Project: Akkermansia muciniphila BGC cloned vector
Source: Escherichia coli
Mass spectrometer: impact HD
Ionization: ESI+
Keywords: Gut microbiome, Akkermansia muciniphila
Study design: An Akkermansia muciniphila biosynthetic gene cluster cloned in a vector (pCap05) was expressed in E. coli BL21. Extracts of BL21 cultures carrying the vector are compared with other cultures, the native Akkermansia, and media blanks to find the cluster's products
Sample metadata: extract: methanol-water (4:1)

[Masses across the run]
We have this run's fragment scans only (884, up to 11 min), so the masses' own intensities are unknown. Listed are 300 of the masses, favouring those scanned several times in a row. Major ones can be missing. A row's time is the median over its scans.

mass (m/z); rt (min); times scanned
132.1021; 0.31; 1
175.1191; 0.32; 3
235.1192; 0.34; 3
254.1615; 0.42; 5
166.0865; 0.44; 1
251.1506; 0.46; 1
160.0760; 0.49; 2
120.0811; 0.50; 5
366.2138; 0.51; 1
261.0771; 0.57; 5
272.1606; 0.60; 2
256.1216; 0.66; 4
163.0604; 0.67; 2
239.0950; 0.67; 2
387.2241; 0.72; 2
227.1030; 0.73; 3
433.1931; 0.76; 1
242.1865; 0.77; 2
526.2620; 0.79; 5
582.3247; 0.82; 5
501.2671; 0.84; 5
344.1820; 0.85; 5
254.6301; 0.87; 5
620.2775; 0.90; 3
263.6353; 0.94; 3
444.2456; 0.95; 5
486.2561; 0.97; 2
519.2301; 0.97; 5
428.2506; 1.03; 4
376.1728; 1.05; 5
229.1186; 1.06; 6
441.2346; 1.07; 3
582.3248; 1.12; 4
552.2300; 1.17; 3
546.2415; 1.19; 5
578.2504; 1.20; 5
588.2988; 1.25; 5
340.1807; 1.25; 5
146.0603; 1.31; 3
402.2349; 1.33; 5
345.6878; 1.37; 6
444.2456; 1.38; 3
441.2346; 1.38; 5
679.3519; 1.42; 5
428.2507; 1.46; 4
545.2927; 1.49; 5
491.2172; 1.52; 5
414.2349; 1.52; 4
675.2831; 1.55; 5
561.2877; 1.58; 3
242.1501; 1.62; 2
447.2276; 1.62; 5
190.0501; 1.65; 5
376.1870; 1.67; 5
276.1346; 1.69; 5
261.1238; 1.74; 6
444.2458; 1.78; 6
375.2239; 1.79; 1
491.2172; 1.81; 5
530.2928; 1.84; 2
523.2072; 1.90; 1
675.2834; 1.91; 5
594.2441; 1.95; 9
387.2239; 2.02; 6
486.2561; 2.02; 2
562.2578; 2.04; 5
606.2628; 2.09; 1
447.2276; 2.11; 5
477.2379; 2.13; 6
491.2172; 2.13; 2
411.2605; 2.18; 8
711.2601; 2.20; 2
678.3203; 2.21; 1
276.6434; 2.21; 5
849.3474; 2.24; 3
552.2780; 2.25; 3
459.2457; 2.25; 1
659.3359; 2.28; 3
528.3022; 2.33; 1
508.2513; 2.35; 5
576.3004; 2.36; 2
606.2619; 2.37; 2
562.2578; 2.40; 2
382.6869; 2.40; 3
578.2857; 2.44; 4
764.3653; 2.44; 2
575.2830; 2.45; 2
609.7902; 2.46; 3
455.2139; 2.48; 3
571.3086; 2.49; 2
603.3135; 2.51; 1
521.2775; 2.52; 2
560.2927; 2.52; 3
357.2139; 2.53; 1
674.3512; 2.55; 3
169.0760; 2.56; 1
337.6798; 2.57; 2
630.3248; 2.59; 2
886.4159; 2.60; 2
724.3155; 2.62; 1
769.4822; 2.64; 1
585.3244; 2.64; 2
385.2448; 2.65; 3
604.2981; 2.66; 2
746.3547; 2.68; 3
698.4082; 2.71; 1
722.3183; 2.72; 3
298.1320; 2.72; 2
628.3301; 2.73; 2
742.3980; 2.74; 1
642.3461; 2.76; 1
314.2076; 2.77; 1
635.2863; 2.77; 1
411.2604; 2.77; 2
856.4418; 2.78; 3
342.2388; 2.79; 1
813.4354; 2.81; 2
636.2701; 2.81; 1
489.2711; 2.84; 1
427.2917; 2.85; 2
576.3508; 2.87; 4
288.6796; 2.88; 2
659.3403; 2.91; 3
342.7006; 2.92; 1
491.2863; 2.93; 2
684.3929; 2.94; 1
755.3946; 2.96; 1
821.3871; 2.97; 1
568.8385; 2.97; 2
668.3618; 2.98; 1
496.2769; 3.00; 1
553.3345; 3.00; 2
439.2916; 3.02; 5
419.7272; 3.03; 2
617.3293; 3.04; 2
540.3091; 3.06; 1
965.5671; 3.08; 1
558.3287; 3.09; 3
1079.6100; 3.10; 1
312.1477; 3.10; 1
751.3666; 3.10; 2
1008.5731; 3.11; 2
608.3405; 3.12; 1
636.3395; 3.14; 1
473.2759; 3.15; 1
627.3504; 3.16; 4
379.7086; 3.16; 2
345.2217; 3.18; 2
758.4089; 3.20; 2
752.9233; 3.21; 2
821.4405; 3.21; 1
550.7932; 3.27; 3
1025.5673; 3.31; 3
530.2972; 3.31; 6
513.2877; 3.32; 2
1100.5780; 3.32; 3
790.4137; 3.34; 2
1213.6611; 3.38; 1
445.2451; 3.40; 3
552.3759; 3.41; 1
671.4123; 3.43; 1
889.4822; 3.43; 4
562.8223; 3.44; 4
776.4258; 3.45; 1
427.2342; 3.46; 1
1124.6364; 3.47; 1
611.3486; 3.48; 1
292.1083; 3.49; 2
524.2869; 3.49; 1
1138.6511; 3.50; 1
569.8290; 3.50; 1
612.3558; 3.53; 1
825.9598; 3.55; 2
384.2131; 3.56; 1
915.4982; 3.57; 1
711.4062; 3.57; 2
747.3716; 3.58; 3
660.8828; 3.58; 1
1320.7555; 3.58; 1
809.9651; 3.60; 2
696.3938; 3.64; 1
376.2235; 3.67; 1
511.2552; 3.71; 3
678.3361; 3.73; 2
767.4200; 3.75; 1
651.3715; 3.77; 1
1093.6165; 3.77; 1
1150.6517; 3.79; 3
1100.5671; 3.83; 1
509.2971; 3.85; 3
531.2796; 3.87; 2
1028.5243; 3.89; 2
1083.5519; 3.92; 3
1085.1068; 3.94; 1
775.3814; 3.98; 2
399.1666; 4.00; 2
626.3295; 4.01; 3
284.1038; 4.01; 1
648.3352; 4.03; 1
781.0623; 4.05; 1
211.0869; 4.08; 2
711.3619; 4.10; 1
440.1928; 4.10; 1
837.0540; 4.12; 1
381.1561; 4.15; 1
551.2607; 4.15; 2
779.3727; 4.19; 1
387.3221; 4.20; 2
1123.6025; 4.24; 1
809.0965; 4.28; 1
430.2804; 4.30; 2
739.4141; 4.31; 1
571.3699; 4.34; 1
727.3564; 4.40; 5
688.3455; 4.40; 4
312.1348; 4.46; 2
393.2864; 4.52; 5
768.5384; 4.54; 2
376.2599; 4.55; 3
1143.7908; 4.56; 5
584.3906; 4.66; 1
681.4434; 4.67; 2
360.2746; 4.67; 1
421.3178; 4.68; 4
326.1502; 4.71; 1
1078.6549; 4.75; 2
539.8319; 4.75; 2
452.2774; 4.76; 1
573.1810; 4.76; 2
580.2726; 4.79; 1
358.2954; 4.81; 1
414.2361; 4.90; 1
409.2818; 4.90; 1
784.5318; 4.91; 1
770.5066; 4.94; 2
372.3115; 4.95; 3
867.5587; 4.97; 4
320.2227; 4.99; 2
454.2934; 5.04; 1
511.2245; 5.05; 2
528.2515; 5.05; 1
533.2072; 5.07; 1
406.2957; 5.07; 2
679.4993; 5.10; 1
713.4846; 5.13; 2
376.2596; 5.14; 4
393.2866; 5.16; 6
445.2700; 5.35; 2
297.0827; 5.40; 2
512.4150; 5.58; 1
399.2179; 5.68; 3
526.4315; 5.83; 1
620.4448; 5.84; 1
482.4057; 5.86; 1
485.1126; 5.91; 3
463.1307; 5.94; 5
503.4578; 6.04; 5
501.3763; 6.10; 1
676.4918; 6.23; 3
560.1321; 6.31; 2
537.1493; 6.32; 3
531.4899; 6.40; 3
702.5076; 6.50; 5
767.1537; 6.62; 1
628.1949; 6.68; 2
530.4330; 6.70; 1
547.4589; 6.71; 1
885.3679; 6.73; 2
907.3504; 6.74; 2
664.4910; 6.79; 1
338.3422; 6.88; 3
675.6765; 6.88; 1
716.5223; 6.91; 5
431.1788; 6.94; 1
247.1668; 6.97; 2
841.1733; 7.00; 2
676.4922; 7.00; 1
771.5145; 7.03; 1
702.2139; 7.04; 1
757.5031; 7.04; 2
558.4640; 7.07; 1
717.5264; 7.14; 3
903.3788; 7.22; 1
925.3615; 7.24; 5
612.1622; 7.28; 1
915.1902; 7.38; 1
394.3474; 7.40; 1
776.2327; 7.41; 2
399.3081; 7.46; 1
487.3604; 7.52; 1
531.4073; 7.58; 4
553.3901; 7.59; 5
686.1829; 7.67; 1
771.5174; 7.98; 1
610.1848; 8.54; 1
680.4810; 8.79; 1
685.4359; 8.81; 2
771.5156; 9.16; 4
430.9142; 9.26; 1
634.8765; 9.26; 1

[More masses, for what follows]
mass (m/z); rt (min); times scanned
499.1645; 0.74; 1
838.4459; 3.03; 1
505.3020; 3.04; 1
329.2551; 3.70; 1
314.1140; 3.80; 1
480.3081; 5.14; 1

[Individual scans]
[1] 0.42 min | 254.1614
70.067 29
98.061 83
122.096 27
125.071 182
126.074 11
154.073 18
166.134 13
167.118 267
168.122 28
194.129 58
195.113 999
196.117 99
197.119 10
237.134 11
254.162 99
Tentatively Verpacamide A, NC(N)=NCCCC1NC(=O)C2CCCN2C1=O or a related isomer (C11H19N5O2, [M+H]+). Confidence 0.68. Class: Carboxylic acids and derivatives.
Peak assignments: 98.061 C5H8NO+; 125.071 C6H9N2O+; 167.118 C9H15N2O+ loss of C2H5N3O; 194.129 C10H16N3O+ loss of CH4N2O; 195.113 C10H15N2O2+ loss of CH5N3; 254.162 C11H20N5O2+ (precursor)

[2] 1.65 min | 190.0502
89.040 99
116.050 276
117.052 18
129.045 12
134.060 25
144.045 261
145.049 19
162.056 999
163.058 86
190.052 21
C10H7NO3, seen as [M+H]+. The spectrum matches Kynurenic acid, O=C(O)c1cc(O)c2ccccc2n1 (MSI level 2). Could also be 1-oxo-1,2-dihydroisoquinoline-3-carboxylic acid (O=C(O)c1cc2ccccc2c(=O)[nH]1). Class: Organoheterocyclic compounds > Quinolines and derivatives.
Peak assignments: 116.050 C8H6N+ loss of C2H2O3; 134.060 C8H8NO+ loss of C2O2; 144.045 C9H6NO+ loss of CH2O2; 162.056 C9H8NO2+ loss of CO; 190.052 C10H8NO3+ (precursor)

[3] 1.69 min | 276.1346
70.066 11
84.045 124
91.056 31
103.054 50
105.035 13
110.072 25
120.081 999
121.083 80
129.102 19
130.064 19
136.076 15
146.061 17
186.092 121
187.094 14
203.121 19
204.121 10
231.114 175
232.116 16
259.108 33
Tentatively Cyclo(S-Phe-S-Gln), NC(=O)CCC1NC(=O)C(Cc2ccccc2)NC1=O or a related isomer (C14H17N3O3, [M+H]+). Confidence 0.66. Class: Carboxylic acids and derivatives.
Peak assignments: 84.045 C4H6NO+; 103.054 C8H7+; 120.081 C8H10N+; 186.092 C12H12NO+ loss of C2H6N2O2; 231.114 C13H15N2O2+ loss of CH3NO

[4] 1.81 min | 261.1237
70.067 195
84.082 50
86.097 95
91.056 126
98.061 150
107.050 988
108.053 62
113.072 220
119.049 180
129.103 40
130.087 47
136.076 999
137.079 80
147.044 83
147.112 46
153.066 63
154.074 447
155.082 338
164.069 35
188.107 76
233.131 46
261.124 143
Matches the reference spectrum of cyclo(tyrosyl-prolyl). Formula C14H16N2O3, ion [M+H]+, structure O=C1C(Cc2ccc(O)cc2)N=C(O)C2CCCN12. (Organic acids and derivatives > Carboxylic acids and derivatives).
Peak assignments: 98.061 C5H8NO+; 107.050 C7H7O+ hydroxybenzyl; 113.072 C5H9N2O+; 119.049 C8H7O+; 136.076 C8H10NO+ tyrosine immonium; 147.044 C9H7O2+; 153.066 C7H9N2O2+ (piece *C1N=C(O)C2CCCN2C1=O); 154.074 C7H10N2O2+•; 155.082 C7H11N2O2+ (piece *C1N=C(O)C2CCCN2C1=O); 188.107 C12H14NO+ loss of C2H3NO2; 261.124 C14H17N2O3+ (precursor)

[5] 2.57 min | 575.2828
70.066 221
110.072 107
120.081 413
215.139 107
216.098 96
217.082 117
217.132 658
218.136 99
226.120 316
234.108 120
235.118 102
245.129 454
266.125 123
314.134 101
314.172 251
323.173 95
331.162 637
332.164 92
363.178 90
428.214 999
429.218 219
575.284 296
Likely NC(=O)CCC(NC(=O)C1CCCN1C(=O)C1CCCN1C(=O)C(N)Cc1ccccc1)C(=O)NC(CO)C(=O)O or a close isomer (C27H38N6O8, [M+H]+). Confidence 0.75. Class: Polypeptides.
Peak assignments: 70.066 C4H8N+; 110.072 C5H8N3+; 120.081 C8H10N+; 215.139 C10H19N2O3+; 217.082 C8H13N2O5+; 226.120 C10H16N3O3+; 235.118 C10H19O6+; 245.129 C14H17N2O2+; 266.125 C11H16N5O3+; 314.172 C14H24N3O5+; 323.173 C15H23N4O4+; 331.162 C13H23N4O6+; 428.214 C18H30N5O7+; 575.284 C27H39N6O8+ (precursor)

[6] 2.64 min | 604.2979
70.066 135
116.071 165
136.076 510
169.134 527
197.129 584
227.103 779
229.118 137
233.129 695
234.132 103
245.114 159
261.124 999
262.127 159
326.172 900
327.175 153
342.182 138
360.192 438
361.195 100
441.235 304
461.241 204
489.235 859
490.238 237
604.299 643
Likely beta-casochemotide-1, CC(C)C(NC(=O)C1CCCN1C(=O)C(N)Cc1ccc(O)cc1)C(=O)NC(CCC(=O)O)C(=O)N1CCCC1C(=O)O or a close isomer (C29H41N5O9, [M+H]+). Confidence 0.74. Class: Polypeptides.
Peak assignments: 116.071 C5H10NO2+; 136.076 C8H10NO+; 169.134 C9H17N2O+; 197.129 C10H17N2O2+; 227.103 C10H15N2O4+; 229.118 C10H17N2O4+; 233.129 C13H17N2O2+; 245.114 C10H17N2O5+; 261.124 C14H17N2O3+; 326.172 C15H24N3O5+; 342.182 C19H24N3O3+; 360.192 C19H26N3O4+; 441.235 C20H33N4O7+; 461.241 C23H33N4O6+; 489.235 C24H33N4O7+; 604.299 C29H42N5O9+ (precursor)

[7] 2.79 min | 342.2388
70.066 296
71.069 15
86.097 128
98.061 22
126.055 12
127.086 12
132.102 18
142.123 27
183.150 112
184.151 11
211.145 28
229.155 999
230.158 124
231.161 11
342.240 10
Putatively diprotin A (C17H31N3O4, [M+H]+): C(C)C(C)C(N)C(=O)N1CCCC1C(=O)NC(C(=O)O)C(C)CC No standard was run, so an isomer is possible. (Carboxylic acids and derivatives).
Peak assignments: 70.066 C4H8N+; 86.097 C5H12N+; 98.061 C5H8NO+; 126.055 C6H8NO2+; 132.102 C6H14NO2+; 183.150 C10H19N2O+; 211.145 C11H19N2O2+; 229.155 C11H21N2O3+; 342.240 C17H32N3O4+ (precursor)

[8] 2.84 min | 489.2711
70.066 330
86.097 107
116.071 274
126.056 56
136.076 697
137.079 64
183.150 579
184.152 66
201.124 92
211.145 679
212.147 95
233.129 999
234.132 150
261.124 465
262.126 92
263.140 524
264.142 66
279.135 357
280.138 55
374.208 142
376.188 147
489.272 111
Tentatively CC(C)CC(N)C(=O)N1CCCC1C(=O)NC(Cc1ccc(O)cc1)C(=O)N1CCCC1C(=O)O or a related isomer (C25H36N4O6, [M+H]+). Confidence 0.52. Class: Polypeptides.
Possible structures for C25H36N4O6 [M+H]+ (probability): CC(C)CC(N)C(=O)N1CCCC1C(=O)NC(Cc1ccc(O)cc1)C(=O)N1CCCC1C(=O)O (0.34); CCC(C)C(N)C(=O)N1CCCC1C(=O)NC(Cc1ccc(O)cc1)C(=O)N1CCCC1C(=O)O (in silico) (0.06); none of these (0.60)
Peak assignments: 86.097 C5H12N+; 116.071 C5H10NO2+; 126.056 C6H8NO2+; 136.076 C8H10NO+; 183.150 C10H19N2O+; 201.124 C9H17N2O3+; 211.145 C11H19N2O2+; 233.129 C13H17N2O2+; 261.124 C14H17N2O3+; 263.140 C14H19N2O3+; 279.135 C14H19N2O4+; 374.208 C20H28N3O4+; 376.188 C19H26N3O5+; 489.272 C25H37N4O6+ (precursor)

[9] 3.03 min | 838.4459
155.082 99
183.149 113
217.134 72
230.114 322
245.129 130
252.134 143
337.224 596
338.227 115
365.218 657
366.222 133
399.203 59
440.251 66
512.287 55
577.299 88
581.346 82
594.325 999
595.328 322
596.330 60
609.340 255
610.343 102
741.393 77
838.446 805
Tentatively CCC(C)C(NC(=O)C1CCCN1C(=O)CNC(=O)C1CCCN1C(=O)C(Cc1ccccc1)NC(=O)C1CCCN1)C(=O)N1CCCC1C(=O)NC(CC(N)=O)C(=O)O or a related isomer (C41H59N9O10, [M+H]+). Confidence 0.52. Class: Peptidomimetics.
Peak assignments: 155.082 C7H11N2O2+; 183.149 C10H19N2O+; 217.134 C13H17N2O+; 230.114 C9H16N3O4+; 245.129 C14H17N2O2+; 252.134 C12H18N3O3+; 577.299 C27H41N6O8+; 741.393 C36H53N8O9+ loss of C5H7NO; 838.446 C41H60N9O10+ (precursor)

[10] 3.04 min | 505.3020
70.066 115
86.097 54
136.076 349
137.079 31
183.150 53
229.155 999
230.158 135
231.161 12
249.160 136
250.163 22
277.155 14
Tentatively CCC(C)C(NC(=O)C1CCCN1C(=O)C(NC(=O)C(N)Cc1ccc(O)cc1)C(C)CC)C(=O)O or a related isomer (C26H40N4O6, [M+H]+). Confidence 0.53.
Peak assignments: 86.097 C5H12N+; 136.076 C8H10NO+; 183.150 C10H19N2O+; 229.155 C11H21N2O3+; 249.160 C14H21N2O2+

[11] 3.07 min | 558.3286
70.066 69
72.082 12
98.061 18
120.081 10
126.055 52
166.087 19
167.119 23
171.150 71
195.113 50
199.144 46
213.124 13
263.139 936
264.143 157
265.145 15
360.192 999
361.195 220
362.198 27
Likely CC(C)C(N)C(=O)NC(C(=O)N1CCCC1C(=O)N1CCCC1C(=O)NC(Cc1ccccc1)C(=O)O)C(C)C or a close isomer (C29H43N5O6, [M+H]+). Confidence 0.79. Class: Polypeptides.
Peak assignments: 126.055 C6H8NO2+; 171.150 C9H19N2O+; 195.113 C10H15N2O2+; 199.144 C10H19N2O2+; 263.139 C14H19N2O3+; 360.192 C19H26N3O4+

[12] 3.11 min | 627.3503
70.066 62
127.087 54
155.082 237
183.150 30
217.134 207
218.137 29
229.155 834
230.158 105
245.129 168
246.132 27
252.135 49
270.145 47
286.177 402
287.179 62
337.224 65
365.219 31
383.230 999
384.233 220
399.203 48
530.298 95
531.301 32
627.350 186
Likely Isoleucine, L-prolyl-phenylalanyl-prolylglycyl-prolyl-, CCC(C)C(NC(=O)C1CCCN1C(=O)CNC(=O)C1CCCN1C(=O)C(Cc1ccccc1)NC(=O)C1CCCN1)C(=O)O or a close isomer (C32H46N6O7, [M+H]+). Confidence 0.71. Class: Polypeptides.
Peak assignments: 127.087 C6H11N2O+; 155.082 C7H11N2O2+; 217.134 C13H17N2O+; 229.155 C11H21N2O3+; 245.129 C14H17N2O2+; 252.135 C12H18N3O3+; 270.145 C12H20N3O4+; 286.177 C13H24N3O4+; 383.230 C18H31N4O5+; 399.203 C21H27N4O4+; 530.298 C27H40N5O6+ loss of C5H7NO; 627.350 C32H47N6O7+ (precursor)

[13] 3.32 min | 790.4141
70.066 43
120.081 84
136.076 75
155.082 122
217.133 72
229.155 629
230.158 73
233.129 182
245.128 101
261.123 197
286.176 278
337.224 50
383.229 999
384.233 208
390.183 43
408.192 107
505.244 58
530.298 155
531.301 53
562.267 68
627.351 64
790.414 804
Likely CCC(C)C(NC(=O)C1CCCN1C(=O)CNC(=O)C1CCCN1C(=O)C(Cc1ccccc1)NC(=O)C1CCCN1C(=O)C(N)Cc1ccc(O)cc1)C(=O)O or a close isomer (C41H55N7O9, [M+H]+). Confidence 0.72.
Peak assignments: 120.081 C8H10N+; 136.076 C8H10NO+; 155.082 C7H11N2O2+; 229.155 C11H21N2O3+; 233.129 C13H17N2O2+; 245.128 C12H15N5O+•; 286.176 C13H24N3O4+; 337.224 C17H29N4O3+; 390.183 C23H24N3O3+; 408.192 C23H26N3O4+; 505.244 C27H37O9+; 530.298 C27H40N5O6+; 562.267 C30H36N5O6+; 627.351 C32H47N6O7+; 790.414 C41H56N7O9+ (precursor)

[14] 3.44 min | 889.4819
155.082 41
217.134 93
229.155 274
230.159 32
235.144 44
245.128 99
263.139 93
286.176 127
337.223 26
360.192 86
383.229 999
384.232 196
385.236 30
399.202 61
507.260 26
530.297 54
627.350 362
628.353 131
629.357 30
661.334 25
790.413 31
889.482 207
Tentatively CCC(C)C(NC(=O)C1CCCN1C(=O)CNC(=O)C1CCCN1C(=O)C(Cc1ccccc1)NC(=O)C1CCCN1C(=O)C(Cc1ccc(O)cc1)NC(=O)C(N)C(C)C)C(=O)O or a related isomer (C46H64N8O10, [M+H]+). Confidence 0.51. Class: Carboxylic acids and derivatives.
Possible structures for C46H64N8O10 [M+H]+ (probability): CCC(C)C(NC(=O)C1CCCN1C(=O)CNC(=O)C1CCCN1C(=O)C(Cc1ccccc1)NC(=O)C1CCCN1C(=O)C(Cc1ccc(O)cc1)NC(=O)C(N)C(C)C)C(=O)O (0.38); none of these (0.62)
Peak assignments: 155.082 C7H11N2O2+; 217.134 C13H17N2O+; 229.155 C11H21N2O3+; 235.144 C13H19N2O2+; 245.128 C14H17N2O2+; 263.139 C14H19N2O3+; 286.176 C13H24N3O4+; 360.192 C19H26N3O4+; 889.482 C46H65N8O10+ (precursor)

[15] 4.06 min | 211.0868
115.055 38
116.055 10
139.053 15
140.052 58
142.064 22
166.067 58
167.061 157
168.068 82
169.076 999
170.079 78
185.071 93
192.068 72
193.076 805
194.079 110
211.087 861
C13H10N2O, seen as [M+H]+. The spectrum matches 1-acetyl beta carboline, C(C)(=O)c1nccc2c1[nH]c1ccccc12 (MSI level 2). (Harmala alkaloids).
Peak assignments: 166.067 C12H8N+ loss of CH3NO; 167.061 C11H7N2+ loss of C2H4O; 169.076 C11H9N2+ loss of C2H2O; 185.071 C11H9N2O+ loss of C2H2; 193.076 C13H9N2+ loss of H2O; 211.087 C13H11N2O+ (precursor)

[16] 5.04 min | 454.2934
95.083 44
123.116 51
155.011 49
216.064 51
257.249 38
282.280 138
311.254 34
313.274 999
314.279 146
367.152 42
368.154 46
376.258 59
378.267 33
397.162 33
Lipid: LPE 16:0 (C21H44NO7P, [M+H]+).
Peak assignments: 123.116 C9H15+; 155.011 C3H8O5P+; 216.064 C5H15NO6P+; 282.280 C18H36NO+; 313.274 C19H37O3+

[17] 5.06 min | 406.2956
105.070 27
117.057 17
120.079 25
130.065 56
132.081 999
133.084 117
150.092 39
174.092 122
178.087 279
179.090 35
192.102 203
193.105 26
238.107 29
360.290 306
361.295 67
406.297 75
Tentatively 2-[(3-dodecoxy-3-oxopropyl)amino]-3-phenylpropanoic acid, CCCCCCCCCCCCOC(=O)CCNC(Cc1ccccc1)C(=O)O or a related isomer (C24H39NO4, [M+H]+). Confidence 0.68. Class: Carboxylic acids and derivatives.
Peak assignments: 130.065 C9H8N+; 132.081 C9H10N+; 174.092 C11H12NO+; 178.087 C10H12NO2+; 192.102 C11H14NO2+; 360.290 C23H38NO2+ loss of CH2O2; 406.297 C24H40NO4+ (precursor)

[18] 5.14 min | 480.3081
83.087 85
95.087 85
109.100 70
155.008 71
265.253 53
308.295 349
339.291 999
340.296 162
Fragments are those of a lysophosphatidylethanolamine. Mass fits LPE 18:1, C23H46NO7P, as [M+H]+. The chain is known only by its carbons and double bonds.
Peak assignments: 83.087 C6H11+; 265.253 C18H33O+; 308.295 C20H38NO+; 339.291 C21H39O3+

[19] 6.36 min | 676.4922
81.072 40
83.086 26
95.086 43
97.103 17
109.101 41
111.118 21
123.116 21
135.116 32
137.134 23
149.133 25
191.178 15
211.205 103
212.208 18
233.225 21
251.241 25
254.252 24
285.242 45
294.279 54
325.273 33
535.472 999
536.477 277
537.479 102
Lipid: PE 31:1 (C36H70NO8P, [M+H]+).
Peak assignments: 95.086 C7H11+; 109.101 C8H13+; 211.205 C14H27O+; 294.279 C19H36NO+; 535.472 C34H63O4+

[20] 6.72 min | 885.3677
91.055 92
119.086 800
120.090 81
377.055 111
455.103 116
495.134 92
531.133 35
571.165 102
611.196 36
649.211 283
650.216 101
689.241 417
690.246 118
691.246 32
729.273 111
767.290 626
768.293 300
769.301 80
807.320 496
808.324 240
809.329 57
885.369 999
Tentatively CC(C)(c1ccccc1)c1ccc(OP2(=O)OCC3(CO2)COP(=O)(Oc2ccc(C(C)(C)c4ccccc4)cc2C(C)(C)c2ccccc2)OC3)c(C(C)(C)c2ccccc2)c1 (C53H58O8P2, [M+H]+). Confidence 0.55.
Possible structures for C53H58O8P2 [M+H]+ (probability): CC(C)(c1ccccc1)c1ccc(OP2(=O)OCC3(CO2)COP(=O)(Oc2ccc(C(C)(C)c4ccccc4)cc2C(C)(C)c2ccccc2)OC3)c(C(C)(C)c2ccccc2)c1 (0.55); none of these (0.45)
Peak assignments: 91.055 C7H7+; 119.086 C9H11+; 377.055 C14H19O8P2+; 455.103 C20H25O8P2+; 495.134 C23H29O8P2+; 571.165 C29H33O8P2+; 611.196 C32H37O8P2+; 649.211 C35H39O8P2+; 767.290 C44H49O8P2+; 769.301 C51H47O3P2+; 807.320 C47H53O8P2+ loss of C6H6; 885.369 C53H59O8P2+ (precursor)

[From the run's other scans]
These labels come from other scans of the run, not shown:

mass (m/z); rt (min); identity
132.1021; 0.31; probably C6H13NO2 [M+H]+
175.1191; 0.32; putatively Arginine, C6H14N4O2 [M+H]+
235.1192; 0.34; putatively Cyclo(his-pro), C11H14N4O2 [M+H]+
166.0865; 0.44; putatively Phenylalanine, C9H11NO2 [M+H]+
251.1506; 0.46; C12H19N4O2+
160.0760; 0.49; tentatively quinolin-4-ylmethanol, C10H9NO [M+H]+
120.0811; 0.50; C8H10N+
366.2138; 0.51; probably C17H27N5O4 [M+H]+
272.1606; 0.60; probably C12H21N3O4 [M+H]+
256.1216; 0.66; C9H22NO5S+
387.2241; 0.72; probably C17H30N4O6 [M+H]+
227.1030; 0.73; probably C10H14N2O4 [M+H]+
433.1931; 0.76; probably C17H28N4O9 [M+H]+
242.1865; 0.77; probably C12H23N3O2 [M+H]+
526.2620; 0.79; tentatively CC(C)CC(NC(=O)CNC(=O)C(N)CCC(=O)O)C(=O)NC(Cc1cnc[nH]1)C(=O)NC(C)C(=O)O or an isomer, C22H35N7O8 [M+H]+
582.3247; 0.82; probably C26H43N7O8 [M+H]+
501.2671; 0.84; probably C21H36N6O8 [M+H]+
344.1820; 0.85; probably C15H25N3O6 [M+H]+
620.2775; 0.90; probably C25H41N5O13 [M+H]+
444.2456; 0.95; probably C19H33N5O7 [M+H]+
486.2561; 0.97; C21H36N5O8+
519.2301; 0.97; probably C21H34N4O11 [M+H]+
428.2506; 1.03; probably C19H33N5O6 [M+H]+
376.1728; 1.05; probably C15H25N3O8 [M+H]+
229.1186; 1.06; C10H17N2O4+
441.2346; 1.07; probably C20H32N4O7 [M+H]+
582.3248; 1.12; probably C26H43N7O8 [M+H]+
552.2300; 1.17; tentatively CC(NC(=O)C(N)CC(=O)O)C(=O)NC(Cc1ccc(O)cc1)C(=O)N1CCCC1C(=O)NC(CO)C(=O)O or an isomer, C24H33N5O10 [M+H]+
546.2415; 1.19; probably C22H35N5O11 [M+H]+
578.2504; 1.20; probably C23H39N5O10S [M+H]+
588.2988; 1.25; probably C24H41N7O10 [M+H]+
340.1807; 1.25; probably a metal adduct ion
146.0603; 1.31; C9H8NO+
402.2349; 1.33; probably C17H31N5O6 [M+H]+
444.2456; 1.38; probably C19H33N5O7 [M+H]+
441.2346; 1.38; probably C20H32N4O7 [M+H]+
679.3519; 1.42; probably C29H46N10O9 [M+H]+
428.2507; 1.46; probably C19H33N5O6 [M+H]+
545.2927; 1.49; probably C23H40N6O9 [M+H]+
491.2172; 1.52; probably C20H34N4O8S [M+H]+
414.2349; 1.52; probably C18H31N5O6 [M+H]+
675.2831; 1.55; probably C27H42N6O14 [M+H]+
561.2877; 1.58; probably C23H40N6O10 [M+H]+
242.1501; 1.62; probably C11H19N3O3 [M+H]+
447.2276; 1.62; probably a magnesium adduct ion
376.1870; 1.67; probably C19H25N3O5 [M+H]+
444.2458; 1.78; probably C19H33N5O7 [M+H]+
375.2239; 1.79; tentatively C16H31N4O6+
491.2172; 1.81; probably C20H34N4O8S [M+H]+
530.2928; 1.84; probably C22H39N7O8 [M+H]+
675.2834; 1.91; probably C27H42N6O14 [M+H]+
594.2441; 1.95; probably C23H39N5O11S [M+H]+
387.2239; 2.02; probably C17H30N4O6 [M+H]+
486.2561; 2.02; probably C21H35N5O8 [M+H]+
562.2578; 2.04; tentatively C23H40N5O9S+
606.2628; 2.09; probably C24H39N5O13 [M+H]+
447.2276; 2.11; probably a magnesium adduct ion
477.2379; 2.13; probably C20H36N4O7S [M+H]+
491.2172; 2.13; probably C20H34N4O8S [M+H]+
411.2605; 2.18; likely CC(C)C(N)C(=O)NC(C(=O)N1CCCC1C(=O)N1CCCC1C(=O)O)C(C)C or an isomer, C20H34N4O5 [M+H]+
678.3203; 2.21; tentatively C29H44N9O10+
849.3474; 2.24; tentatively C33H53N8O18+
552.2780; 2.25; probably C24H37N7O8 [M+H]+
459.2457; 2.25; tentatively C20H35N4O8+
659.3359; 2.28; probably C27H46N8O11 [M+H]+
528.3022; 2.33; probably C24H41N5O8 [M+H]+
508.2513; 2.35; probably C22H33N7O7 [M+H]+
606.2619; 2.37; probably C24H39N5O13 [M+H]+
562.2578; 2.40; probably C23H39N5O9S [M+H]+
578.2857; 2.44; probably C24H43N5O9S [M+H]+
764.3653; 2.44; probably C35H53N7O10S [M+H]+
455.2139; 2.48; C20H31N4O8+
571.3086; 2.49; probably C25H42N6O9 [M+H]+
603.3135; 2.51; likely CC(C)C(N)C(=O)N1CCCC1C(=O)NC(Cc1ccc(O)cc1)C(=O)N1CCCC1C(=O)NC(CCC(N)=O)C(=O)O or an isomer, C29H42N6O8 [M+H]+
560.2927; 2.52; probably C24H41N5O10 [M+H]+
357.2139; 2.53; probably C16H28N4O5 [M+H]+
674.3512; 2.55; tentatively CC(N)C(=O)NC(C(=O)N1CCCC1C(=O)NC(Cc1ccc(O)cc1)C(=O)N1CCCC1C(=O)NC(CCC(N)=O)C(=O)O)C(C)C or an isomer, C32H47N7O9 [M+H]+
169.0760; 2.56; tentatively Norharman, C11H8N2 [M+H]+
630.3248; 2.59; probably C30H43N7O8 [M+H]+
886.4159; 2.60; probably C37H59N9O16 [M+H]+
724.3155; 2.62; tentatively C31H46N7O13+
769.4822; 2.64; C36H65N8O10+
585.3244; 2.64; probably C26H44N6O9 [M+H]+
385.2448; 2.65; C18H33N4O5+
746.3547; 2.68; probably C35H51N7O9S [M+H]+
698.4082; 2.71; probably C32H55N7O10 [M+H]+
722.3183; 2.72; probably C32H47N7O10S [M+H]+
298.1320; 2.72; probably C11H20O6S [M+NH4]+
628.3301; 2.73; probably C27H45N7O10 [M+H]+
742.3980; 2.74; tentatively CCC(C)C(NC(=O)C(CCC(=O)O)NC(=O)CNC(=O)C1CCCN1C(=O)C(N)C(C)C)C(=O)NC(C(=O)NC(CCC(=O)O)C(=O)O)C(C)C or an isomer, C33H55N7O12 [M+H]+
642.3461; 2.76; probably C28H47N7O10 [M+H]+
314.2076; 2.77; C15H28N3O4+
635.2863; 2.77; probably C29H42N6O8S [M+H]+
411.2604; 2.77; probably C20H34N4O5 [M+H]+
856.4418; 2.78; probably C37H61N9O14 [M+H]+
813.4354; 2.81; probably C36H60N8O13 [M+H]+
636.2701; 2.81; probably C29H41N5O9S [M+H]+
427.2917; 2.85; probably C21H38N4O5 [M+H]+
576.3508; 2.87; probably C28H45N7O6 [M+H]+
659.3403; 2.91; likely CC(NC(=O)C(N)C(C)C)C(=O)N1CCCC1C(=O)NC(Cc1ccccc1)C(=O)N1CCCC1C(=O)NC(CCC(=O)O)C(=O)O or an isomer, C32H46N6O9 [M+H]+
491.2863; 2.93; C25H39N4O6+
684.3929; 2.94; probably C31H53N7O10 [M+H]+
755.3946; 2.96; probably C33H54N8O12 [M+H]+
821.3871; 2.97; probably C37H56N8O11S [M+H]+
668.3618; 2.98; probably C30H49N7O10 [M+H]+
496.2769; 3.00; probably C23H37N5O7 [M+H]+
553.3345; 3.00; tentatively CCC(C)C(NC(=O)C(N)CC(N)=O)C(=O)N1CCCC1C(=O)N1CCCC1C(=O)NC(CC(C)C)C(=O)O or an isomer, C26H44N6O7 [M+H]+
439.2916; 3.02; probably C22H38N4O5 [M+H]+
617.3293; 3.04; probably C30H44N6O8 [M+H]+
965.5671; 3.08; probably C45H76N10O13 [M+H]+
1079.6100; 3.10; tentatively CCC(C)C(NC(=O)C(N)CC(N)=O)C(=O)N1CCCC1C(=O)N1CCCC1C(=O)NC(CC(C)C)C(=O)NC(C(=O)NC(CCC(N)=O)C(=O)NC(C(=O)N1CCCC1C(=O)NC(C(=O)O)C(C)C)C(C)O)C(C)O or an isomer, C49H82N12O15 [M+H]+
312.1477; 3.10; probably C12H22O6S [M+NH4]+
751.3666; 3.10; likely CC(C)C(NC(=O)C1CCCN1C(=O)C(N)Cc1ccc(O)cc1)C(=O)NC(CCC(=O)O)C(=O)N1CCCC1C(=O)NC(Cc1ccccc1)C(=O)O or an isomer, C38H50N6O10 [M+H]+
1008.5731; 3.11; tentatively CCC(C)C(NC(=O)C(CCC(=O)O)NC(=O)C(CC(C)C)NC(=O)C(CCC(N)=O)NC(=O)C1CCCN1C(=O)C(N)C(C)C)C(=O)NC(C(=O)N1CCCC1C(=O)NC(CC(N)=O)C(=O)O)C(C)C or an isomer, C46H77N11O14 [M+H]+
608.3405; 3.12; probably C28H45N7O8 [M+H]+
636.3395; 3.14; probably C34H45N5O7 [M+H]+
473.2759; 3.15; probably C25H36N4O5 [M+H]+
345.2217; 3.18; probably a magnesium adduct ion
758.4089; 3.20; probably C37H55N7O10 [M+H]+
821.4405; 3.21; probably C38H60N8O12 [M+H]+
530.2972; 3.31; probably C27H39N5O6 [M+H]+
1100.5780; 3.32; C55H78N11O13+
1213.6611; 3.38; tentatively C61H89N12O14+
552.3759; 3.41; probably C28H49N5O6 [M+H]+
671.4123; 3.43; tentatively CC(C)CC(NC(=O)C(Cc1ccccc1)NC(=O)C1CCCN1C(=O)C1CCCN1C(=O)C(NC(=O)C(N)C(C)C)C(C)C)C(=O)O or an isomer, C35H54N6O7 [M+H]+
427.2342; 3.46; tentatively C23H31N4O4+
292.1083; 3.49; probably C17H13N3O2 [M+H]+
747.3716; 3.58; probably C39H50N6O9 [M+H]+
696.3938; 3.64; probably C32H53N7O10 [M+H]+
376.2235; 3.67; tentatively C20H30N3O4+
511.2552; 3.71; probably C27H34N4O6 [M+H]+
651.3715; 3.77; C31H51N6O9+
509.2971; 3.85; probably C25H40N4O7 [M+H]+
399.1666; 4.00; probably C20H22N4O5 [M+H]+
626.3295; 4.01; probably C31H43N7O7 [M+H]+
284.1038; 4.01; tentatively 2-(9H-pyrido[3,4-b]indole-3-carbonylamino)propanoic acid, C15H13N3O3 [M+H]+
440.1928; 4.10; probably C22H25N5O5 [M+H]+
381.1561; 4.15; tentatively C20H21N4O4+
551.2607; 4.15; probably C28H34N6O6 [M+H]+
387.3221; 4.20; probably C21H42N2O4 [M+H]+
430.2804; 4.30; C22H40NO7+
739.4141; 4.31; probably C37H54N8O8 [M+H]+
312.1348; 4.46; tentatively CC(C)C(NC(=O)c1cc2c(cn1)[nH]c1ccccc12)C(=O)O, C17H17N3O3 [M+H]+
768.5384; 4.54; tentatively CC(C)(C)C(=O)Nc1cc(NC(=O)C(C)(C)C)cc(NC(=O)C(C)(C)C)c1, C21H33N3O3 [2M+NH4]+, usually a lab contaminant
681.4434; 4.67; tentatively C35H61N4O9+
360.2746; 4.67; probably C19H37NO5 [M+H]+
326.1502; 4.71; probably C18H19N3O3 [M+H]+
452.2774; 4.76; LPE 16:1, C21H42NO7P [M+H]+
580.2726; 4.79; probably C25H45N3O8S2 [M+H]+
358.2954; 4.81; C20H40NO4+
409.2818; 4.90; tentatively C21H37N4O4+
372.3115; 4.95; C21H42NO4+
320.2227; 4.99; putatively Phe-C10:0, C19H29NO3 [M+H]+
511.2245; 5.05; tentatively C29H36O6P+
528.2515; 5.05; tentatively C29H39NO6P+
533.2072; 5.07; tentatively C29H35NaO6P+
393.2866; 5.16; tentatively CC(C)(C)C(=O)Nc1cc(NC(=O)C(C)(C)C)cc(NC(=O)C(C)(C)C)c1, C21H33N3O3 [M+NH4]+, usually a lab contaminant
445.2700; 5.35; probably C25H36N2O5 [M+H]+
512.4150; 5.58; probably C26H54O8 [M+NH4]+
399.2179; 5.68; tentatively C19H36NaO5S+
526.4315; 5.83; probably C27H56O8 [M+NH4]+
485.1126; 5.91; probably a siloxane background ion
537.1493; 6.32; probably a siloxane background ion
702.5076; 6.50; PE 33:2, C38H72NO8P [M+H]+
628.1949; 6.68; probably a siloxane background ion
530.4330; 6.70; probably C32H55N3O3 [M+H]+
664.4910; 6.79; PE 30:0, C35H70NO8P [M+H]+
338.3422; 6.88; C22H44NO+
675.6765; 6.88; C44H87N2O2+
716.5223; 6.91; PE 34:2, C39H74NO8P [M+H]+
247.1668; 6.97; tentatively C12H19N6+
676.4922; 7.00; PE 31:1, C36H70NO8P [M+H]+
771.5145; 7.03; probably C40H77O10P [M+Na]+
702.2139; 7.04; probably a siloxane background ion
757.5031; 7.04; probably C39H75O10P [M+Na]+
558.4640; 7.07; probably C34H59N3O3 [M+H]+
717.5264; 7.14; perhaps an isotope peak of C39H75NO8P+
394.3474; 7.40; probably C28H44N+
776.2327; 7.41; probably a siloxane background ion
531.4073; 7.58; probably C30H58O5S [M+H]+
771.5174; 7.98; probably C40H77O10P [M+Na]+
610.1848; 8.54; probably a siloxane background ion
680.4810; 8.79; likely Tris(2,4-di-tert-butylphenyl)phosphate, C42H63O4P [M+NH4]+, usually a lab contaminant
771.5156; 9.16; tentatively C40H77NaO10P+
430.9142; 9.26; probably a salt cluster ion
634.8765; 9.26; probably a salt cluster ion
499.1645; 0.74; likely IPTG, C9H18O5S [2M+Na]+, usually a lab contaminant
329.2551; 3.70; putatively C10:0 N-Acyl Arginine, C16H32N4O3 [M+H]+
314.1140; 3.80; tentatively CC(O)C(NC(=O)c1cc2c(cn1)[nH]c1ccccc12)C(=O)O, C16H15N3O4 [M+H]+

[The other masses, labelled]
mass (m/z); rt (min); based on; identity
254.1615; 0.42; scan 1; tentatively Verpacamide A or an isomer, C11H19N5O2 [M+H]+
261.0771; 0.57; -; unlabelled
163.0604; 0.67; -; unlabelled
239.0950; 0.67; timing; probably [M+H]+ of the molecule that gives 499.1645 (likely IPTG), usually a lab contaminant
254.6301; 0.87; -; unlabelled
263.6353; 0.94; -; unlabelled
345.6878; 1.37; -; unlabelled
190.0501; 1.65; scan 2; putatively Kynurenic acid or an isomer, C10H7NO3 [M+H]+
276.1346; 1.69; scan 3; tentatively Cyclo(S-Phe-S-Gln) or an isomer, C14H17N3O3 [M+H]+
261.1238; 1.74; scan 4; putatively cyclo(tyrosyl-prolyl), C14H16N2O3 [M+H]+
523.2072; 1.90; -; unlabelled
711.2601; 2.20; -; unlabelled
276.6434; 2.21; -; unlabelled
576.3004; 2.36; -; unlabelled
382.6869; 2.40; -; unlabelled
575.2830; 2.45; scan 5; likely NC(=O)CCC(NC(=O)C1CCCN1C(=O)C1CCCN1C(=O)C(N)Cc1ccccc1)C(=O)NC(CO)C(=O)O or an isomer, C27H38N6O8 [M+H]+
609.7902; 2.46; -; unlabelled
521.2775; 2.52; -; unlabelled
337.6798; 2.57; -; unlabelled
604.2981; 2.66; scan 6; likely beta-casochemotide-1 or an isomer, C29H41N5O9 [M+H]+
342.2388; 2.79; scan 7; putatively diprotin A or an isomer, C17H31N3O4 [M+H]+
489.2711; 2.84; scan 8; tentatively CC(C)CC(N)C(=O)N1CCCC1C(=O)NC(Cc1ccc(O)cc1)C(=O)N1CCCC1C(=O)O or an isomer, C25H36N4O6 [M+H]+
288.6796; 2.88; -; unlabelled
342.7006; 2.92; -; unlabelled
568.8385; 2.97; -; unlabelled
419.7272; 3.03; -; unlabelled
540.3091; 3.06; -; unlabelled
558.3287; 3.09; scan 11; likely CC(C)C(N)C(=O)NC(C(=O)N1CCCC1C(=O)N1CCCC1C(=O)NC(Cc1ccccc1)C(=O)O)C(C)C or an isomer, C29H43N5O6 [M+H]+
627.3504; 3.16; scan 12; likely Isoleucine, L-prolyl-phenylalanyl-prolylglycyl-prolyl- or an isomer, C32H46N6O7 [M+H]+
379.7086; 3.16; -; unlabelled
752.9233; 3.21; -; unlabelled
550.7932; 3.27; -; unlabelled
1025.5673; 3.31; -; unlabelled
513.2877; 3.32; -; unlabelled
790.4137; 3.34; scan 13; likely CCC(C)C(NC(=O)C1CCCN1C(=O)CNC(=O)C1CCCN1C(=O)C(Cc1ccccc1)NC(=O)C1CCCN1C(=O)C(N)Cc1ccc(O)cc1)C(=O)O or an isomer, C41H55N7O9 [M+H]+
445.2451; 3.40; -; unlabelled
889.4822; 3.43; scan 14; tentatively CCC(C)C(NC(=O)C1CCCN1C(=O)CNC(=O)C1CCCN1C(=O)C(Cc1ccccc1)NC(=O)C1CCCN1C(=O)C(Cc1ccc(O)cc1)NC(=O)C(N)C(C)C)C(=O)O or an isomer, C46H64N8O10 [M+H]+
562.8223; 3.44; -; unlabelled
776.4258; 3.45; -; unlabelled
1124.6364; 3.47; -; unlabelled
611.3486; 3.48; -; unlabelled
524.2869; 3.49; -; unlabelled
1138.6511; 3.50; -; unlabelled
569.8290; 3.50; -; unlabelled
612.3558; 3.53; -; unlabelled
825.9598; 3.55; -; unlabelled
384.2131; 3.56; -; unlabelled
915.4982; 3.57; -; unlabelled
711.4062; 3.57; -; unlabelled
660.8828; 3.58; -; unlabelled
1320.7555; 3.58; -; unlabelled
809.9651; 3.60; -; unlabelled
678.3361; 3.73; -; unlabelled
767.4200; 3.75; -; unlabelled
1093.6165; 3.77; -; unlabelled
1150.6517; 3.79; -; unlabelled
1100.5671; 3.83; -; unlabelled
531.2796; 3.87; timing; probably [M+Na]+ of the molecule that gives 509.2971 (C25H40N4O7)
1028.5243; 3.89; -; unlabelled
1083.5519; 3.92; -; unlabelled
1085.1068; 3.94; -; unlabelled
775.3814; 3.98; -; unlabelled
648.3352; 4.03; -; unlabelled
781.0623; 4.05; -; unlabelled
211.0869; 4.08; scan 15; putatively 1-acetyl beta carboline, C13H10N2O [M+H]+
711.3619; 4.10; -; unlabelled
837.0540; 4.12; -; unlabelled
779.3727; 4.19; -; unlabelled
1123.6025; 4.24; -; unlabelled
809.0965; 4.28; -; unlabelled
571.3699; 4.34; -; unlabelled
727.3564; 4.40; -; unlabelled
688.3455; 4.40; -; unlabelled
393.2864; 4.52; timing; probably [M+NH4]+ of the molecule that gives 768.5384 (C21H33N3O3), usually a lab contaminant
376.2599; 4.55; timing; probably [M+H]+ of the molecule that gives 768.5384 (C21H33N3O3), usually a lab contaminant
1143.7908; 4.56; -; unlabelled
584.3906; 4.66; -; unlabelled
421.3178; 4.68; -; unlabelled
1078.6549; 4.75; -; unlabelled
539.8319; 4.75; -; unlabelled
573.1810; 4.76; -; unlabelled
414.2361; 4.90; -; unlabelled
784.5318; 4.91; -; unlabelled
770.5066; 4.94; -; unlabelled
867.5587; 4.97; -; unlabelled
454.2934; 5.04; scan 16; LPE 16:0, C21H44NO7P [M+H]+
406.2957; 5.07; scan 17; tentatively 2-[(3-dodecoxy-3-oxopropyl)amino]-3-phenylpropanoic acid or an isomer, C24H39NO4 [M+H]+
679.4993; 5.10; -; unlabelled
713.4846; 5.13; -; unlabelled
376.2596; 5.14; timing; probably [M+H]+ of the molecule that gives 393.2866 (C21H33N3O3), usually a lab contaminant
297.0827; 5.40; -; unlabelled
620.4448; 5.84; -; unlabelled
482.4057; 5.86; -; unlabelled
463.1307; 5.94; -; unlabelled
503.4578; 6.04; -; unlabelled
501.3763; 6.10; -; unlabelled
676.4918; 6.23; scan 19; PE 31:1, C36H70NO8P [M+H]+
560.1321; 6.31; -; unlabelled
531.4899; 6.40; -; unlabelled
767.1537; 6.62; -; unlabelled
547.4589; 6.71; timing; probably [M+NH4]+ of the molecule that gives 530.4330 (C32H55N3O3)
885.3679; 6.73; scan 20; tentatively CC(C)(c1ccccc1)c1ccc(OP2(=O)OCC3(CO2)COP(=O)(Oc2ccc(C(C)(C)c4ccccc4)cc2C(C)(C)c2ccccc2)OC3)c(C(C)(C)c2ccccc2)c1, C53H58O8P2 [M+H]+, usually a lab contaminant
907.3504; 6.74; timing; probably [M+Na]+ of the molecule that gives 885.3679 (C53H58O8P2), usually a lab contaminant
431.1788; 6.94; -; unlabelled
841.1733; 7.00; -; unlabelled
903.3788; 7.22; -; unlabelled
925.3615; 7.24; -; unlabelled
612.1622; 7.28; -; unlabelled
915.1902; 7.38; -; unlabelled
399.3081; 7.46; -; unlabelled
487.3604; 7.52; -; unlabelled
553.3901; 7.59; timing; probably [M+Na]+ of the molecule that gives 531.4073 (C30H58O5S)
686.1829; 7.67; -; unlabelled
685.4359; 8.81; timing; probably [M+Na]+ of the molecule that gives 680.4810 (likely Tris(2,4-di-tert-butylphenyl)phosphate), usually a lab contaminant
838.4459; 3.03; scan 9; tentatively CCC(C)C(NC(=O)C1CCCN1C(=O)CNC(=O)C1CCCN1C(=O)C(Cc1ccccc1)NC(=O)C1CCCN1)C(=O)N1CCCC1C(=O)NC(CC(N)=O)C(=O)O or an isomer, C41H59N9O10 [M+H]+
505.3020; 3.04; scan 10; tentatively CCC(C)C(NC(=O)C1CCCN1C(=O)C(NC(=O)C(N)Cc1ccc(O)cc1)C(C)CC)C(=O)O or an isomer, C26H40N4O6 [M+H]+
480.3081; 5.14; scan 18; LPE 18:1, C23H46NO7P [M+H]+

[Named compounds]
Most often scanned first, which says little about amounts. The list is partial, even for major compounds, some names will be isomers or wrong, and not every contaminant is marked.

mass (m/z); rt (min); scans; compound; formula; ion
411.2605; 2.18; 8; likely CC(C)C(N)C(=O)NC(C(=O)N1CCCC1C(=O)N1CCCC1C(=O)O)C(C)C or an isomer; C20H34N4O5; [M+H]+
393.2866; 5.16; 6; tentatively CC(C)(C)C(=O)Nc1cc(NC(=O)C(C)(C)C)cc(NC(=O)C(C)(C)C)c1, usually a lab contaminant; C21H33N3O3; [M+NH4]+
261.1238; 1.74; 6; putatively cyclo(tyrosyl-prolyl); C14H16N2O3; [M+H]+
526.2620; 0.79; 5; tentatively CC(C)CC(NC(=O)CNC(=O)C(N)CCC(=O)O)C(=O)NC(Cc1cnc[nH]1)C(=O)NC(C)C(=O)O or an isomer; C22H35N7O8; [M+H]+
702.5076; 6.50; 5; PE 33:2; C38H72NO8P; [M+H]+
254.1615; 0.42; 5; tentatively Verpacamide A or an isomer; C11H19N5O2; [M+H]+
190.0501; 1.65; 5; putatively Kynurenic acid or an isomer; C10H7NO3; [M+H]+
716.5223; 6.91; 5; PE 34:2; C39H74NO8P; [M+H]+
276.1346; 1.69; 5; tentatively Cyclo(S-Phe-S-Gln) or an isomer; C14H17N3O3; [M+H]+
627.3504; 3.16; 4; likely Isoleucine, L-prolyl-phenylalanyl-prolylglycyl-prolyl- or an isomer; C32H46N6O7; [M+H]+
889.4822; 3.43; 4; tentatively CCC(C)C(NC(=O)C1CCCN1C(=O)CNC(=O)C1CCCN1C(=O)C(Cc1ccccc1)NC(=O)C1CCCN1C(=O)C(Cc1ccc(O)cc1)NC(=O)C(N)C(C)C)C(=O)O or an isomer; C46H64N8O10; [M+H]+
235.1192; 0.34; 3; putatively Cyclo(his-pro); C11H14N4O2; [M+H]+
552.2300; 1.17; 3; tentatively CC(NC(=O)C(N)CC(=O)O)C(=O)NC(Cc1ccc(O)cc1)C(=O)N1CCCC1C(=O)NC(CO)C(=O)O or an isomer; C24H33N5O10; [M+H]+
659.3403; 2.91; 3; likely CC(NC(=O)C(N)C(C)C)C(=O)N1CCCC1C(=O)NC(Cc1ccccc1)C(=O)N1CCCC1C(=O)NC(CCC(=O)O)C(=O)O or an isomer; C32H46N6O9; [M+H]+
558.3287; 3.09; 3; likely CC(C)C(N)C(=O)NC(C(=O)N1CCCC1C(=O)N1CCCC1C(=O)NC(Cc1ccccc1)C(=O)O)C(C)C or an isomer; C29H43N5O6; [M+H]+
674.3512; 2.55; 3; tentatively CC(N)C(=O)NC(C(=O)N1CCCC1C(=O)NC(Cc1ccc(O)cc1)C(=O)N1CCCC1C(=O)NC(CCC(N)=O)C(=O)O)C(C)C or an isomer; C32H47N7O9; [M+H]+
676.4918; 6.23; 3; PE 31:1; C36H70NO8P; [M+H]+
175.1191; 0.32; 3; putatively Arginine; C6H14N4O2; [M+H]+
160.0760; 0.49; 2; tentatively quinolin-4-ylmethanol; C10H9NO; [M+H]+
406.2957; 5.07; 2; tentatively 2-[(3-dodecoxy-3-oxopropyl)amino]-3-phenylpropanoic acid or an isomer; C24H39NO4; [M+H]+
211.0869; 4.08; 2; putatively 1-acetyl beta carboline; C13H10N2O; [M+H]+
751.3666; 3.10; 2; likely CC(C)C(NC(=O)C1CCCN1C(=O)C(N)Cc1ccc(O)cc1)C(=O)NC(CCC(=O)O)C(=O)N1CCCC1C(=O)NC(Cc1ccccc1)C(=O)O or an isomer; C38H50N6O10; [M+H]+
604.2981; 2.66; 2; likely beta-casochemotide-1 or an isomer; C29H41N5O9; [M+H]+
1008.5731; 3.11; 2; tentatively CCC(C)C(NC(=O)C(CCC(=O)O)NC(=O)C(CC(C)C)NC(=O)C(CCC(N)=O)NC(=O)C1CCCN1C(=O)C(N)C(C)C)C(=O)NC(C(=O)N1CCCC1C(=O)NC(CC(N)=O)C(=O)O)C(C)C or an isomer; C46H77N11O14; [M+H]+
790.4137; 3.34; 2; likely CCC(C)C(NC(=O)C1CCCN1C(=O)CNC(=O)C1CCCN1C(=O)C(Cc1ccccc1)NC(=O)C1CCCN1C(=O)C(N)Cc1ccc(O)cc1)C(=O)O or an isomer; C41H55N7O9; [M+H]+
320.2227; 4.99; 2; putatively Phe-C10:0; C19H29NO3; [M+H]+
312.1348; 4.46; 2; tentatively CC(C)C(NC(=O)c1cc2c(cn1)[nH]c1ccccc12)C(=O)O; C17H17N3O3; [M+H]+
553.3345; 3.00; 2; tentatively CCC(C)C(NC(=O)C(N)CC(N)=O)C(=O)N1CCCC1C(=O)N1CCCC1C(=O)NC(CC(C)C)C(=O)O or an isomer; C26H44N6O7; [M+H]+
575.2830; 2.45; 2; likely NC(=O)CCC(NC(=O)C1CCCN1C(=O)C1CCCN1C(=O)C(N)Cc1ccccc1)C(=O)NC(CO)C(=O)O or an isomer; C27H38N6O8; [M+H]+
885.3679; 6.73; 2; tentatively CC(C)(c1ccccc1)c1ccc(OP2(=O)OCC3(CO2)COP(=O)(Oc2ccc(C(C)(C)c4ccccc4)cc2C(C)(C)c2ccccc2)OC3)c(C(C)(C)c2ccccc2)c1, usually a lab contaminant; C53H58O8P2; [M+H]+
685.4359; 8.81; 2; likely Tris(2,4-di-tert-butylphenyl)phosphate, usually a lab contaminant; C42H63O4P; probably [M+Na]+
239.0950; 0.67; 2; likely IPTG, usually a lab contaminant; C9H18O5S; probably [M+H]+
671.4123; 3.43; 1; tentatively CC(C)CC(NC(=O)C(Cc1ccccc1)NC(=O)C1CCCN1C(=O)C1CCCN1C(=O)C(NC(=O)C(N)C(C)C)C(C)C)C(=O)O or an isomer; C35H54N6O7; [M+H]+
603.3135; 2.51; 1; likely CC(C)C(N)C(=O)N1CCCC1C(=O)NC(Cc1ccc(O)cc1)C(=O)N1CCCC1C(=O)NC(CCC(N)=O)C(=O)O or an isomer; C29H42N6O8; [M+H]+
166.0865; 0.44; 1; putatively Phenylalanine; C9H11NO2; [M+H]+
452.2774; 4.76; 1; LPE 16:1; C21H42NO7P; [M+H]+
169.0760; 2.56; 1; tentatively Norharman; C11H8N2; [M+H]+
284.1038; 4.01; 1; tentatively 2-(9H-pyrido[3,4-b]indole-3-carbonylamino)propanoic acid; C15H13N3O3; [M+H]+
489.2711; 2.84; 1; tentatively CC(C)CC(N)C(=O)N1CCCC1C(=O)NC(Cc1ccc(O)cc1)C(=O)N1CCCC1C(=O)O or an isomer; C25H36N4O6; [M+H]+
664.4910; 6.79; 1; PE 30:0; C35H70NO8P; [M+H]+
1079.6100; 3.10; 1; tentatively CCC(C)C(NC(=O)C(N)CC(N)=O)C(=O)N1CCCC1C(=O)N1CCCC1C(=O)NC(CC(C)C)C(=O)NC(C(=O)NC(CCC(N)=O)C(=O)NC(C(=O)N1CCCC1C(=O)NC(C(=O)O)C(C)C)C(C)O)C(C)O or an isomer; C49H82N12O15; [M+H]+
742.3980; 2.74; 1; tentatively CCC(C)C(NC(=O)C(CCC(=O)O)NC(=O)CNC(=O)C1CCCN1C(=O)C(N)C(C)C)C(=O)NC(C(=O)NC(CCC(=O)O)C(=O)O)C(C)C or an isomer; C33H55N7O12; [M+H]+
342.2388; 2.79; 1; putatively diprotin A or an isomer; C17H31N3O4; [M+H]+
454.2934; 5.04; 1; LPE 16:0; C21H44NO7P; [M+H]+
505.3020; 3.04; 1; tentatively CCC(C)C(NC(=O)C1CCCN1C(=O)C(NC(=O)C(N)Cc1ccc(O)cc1)C(C)CC)C(=O)O or an isomer; C26H40N4O6; [M+H]+
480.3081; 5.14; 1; LPE 18:1; C23H46NO7P; [M+H]+
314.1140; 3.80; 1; tentatively CC(O)C(NC(=O)c1cc2c(cn1)[nH]c1ccccc12)C(=O)O; C16H15N3O4; [M+H]+
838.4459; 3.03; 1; tentatively CCC(C)C(NC(=O)C1CCCN1C(=O)CNC(=O)C1CCCN1C(=O)C(Cc1ccccc1)NC(=O)C1CCCN1)C(=O)N1CCCC1C(=O)NC(CC(N)=O)C(=O)O or an isomer; C41H59N9O10; [M+H]+
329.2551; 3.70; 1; putatively C10:0 N-Acyl Arginine; C16H32N4O3; [M+H]+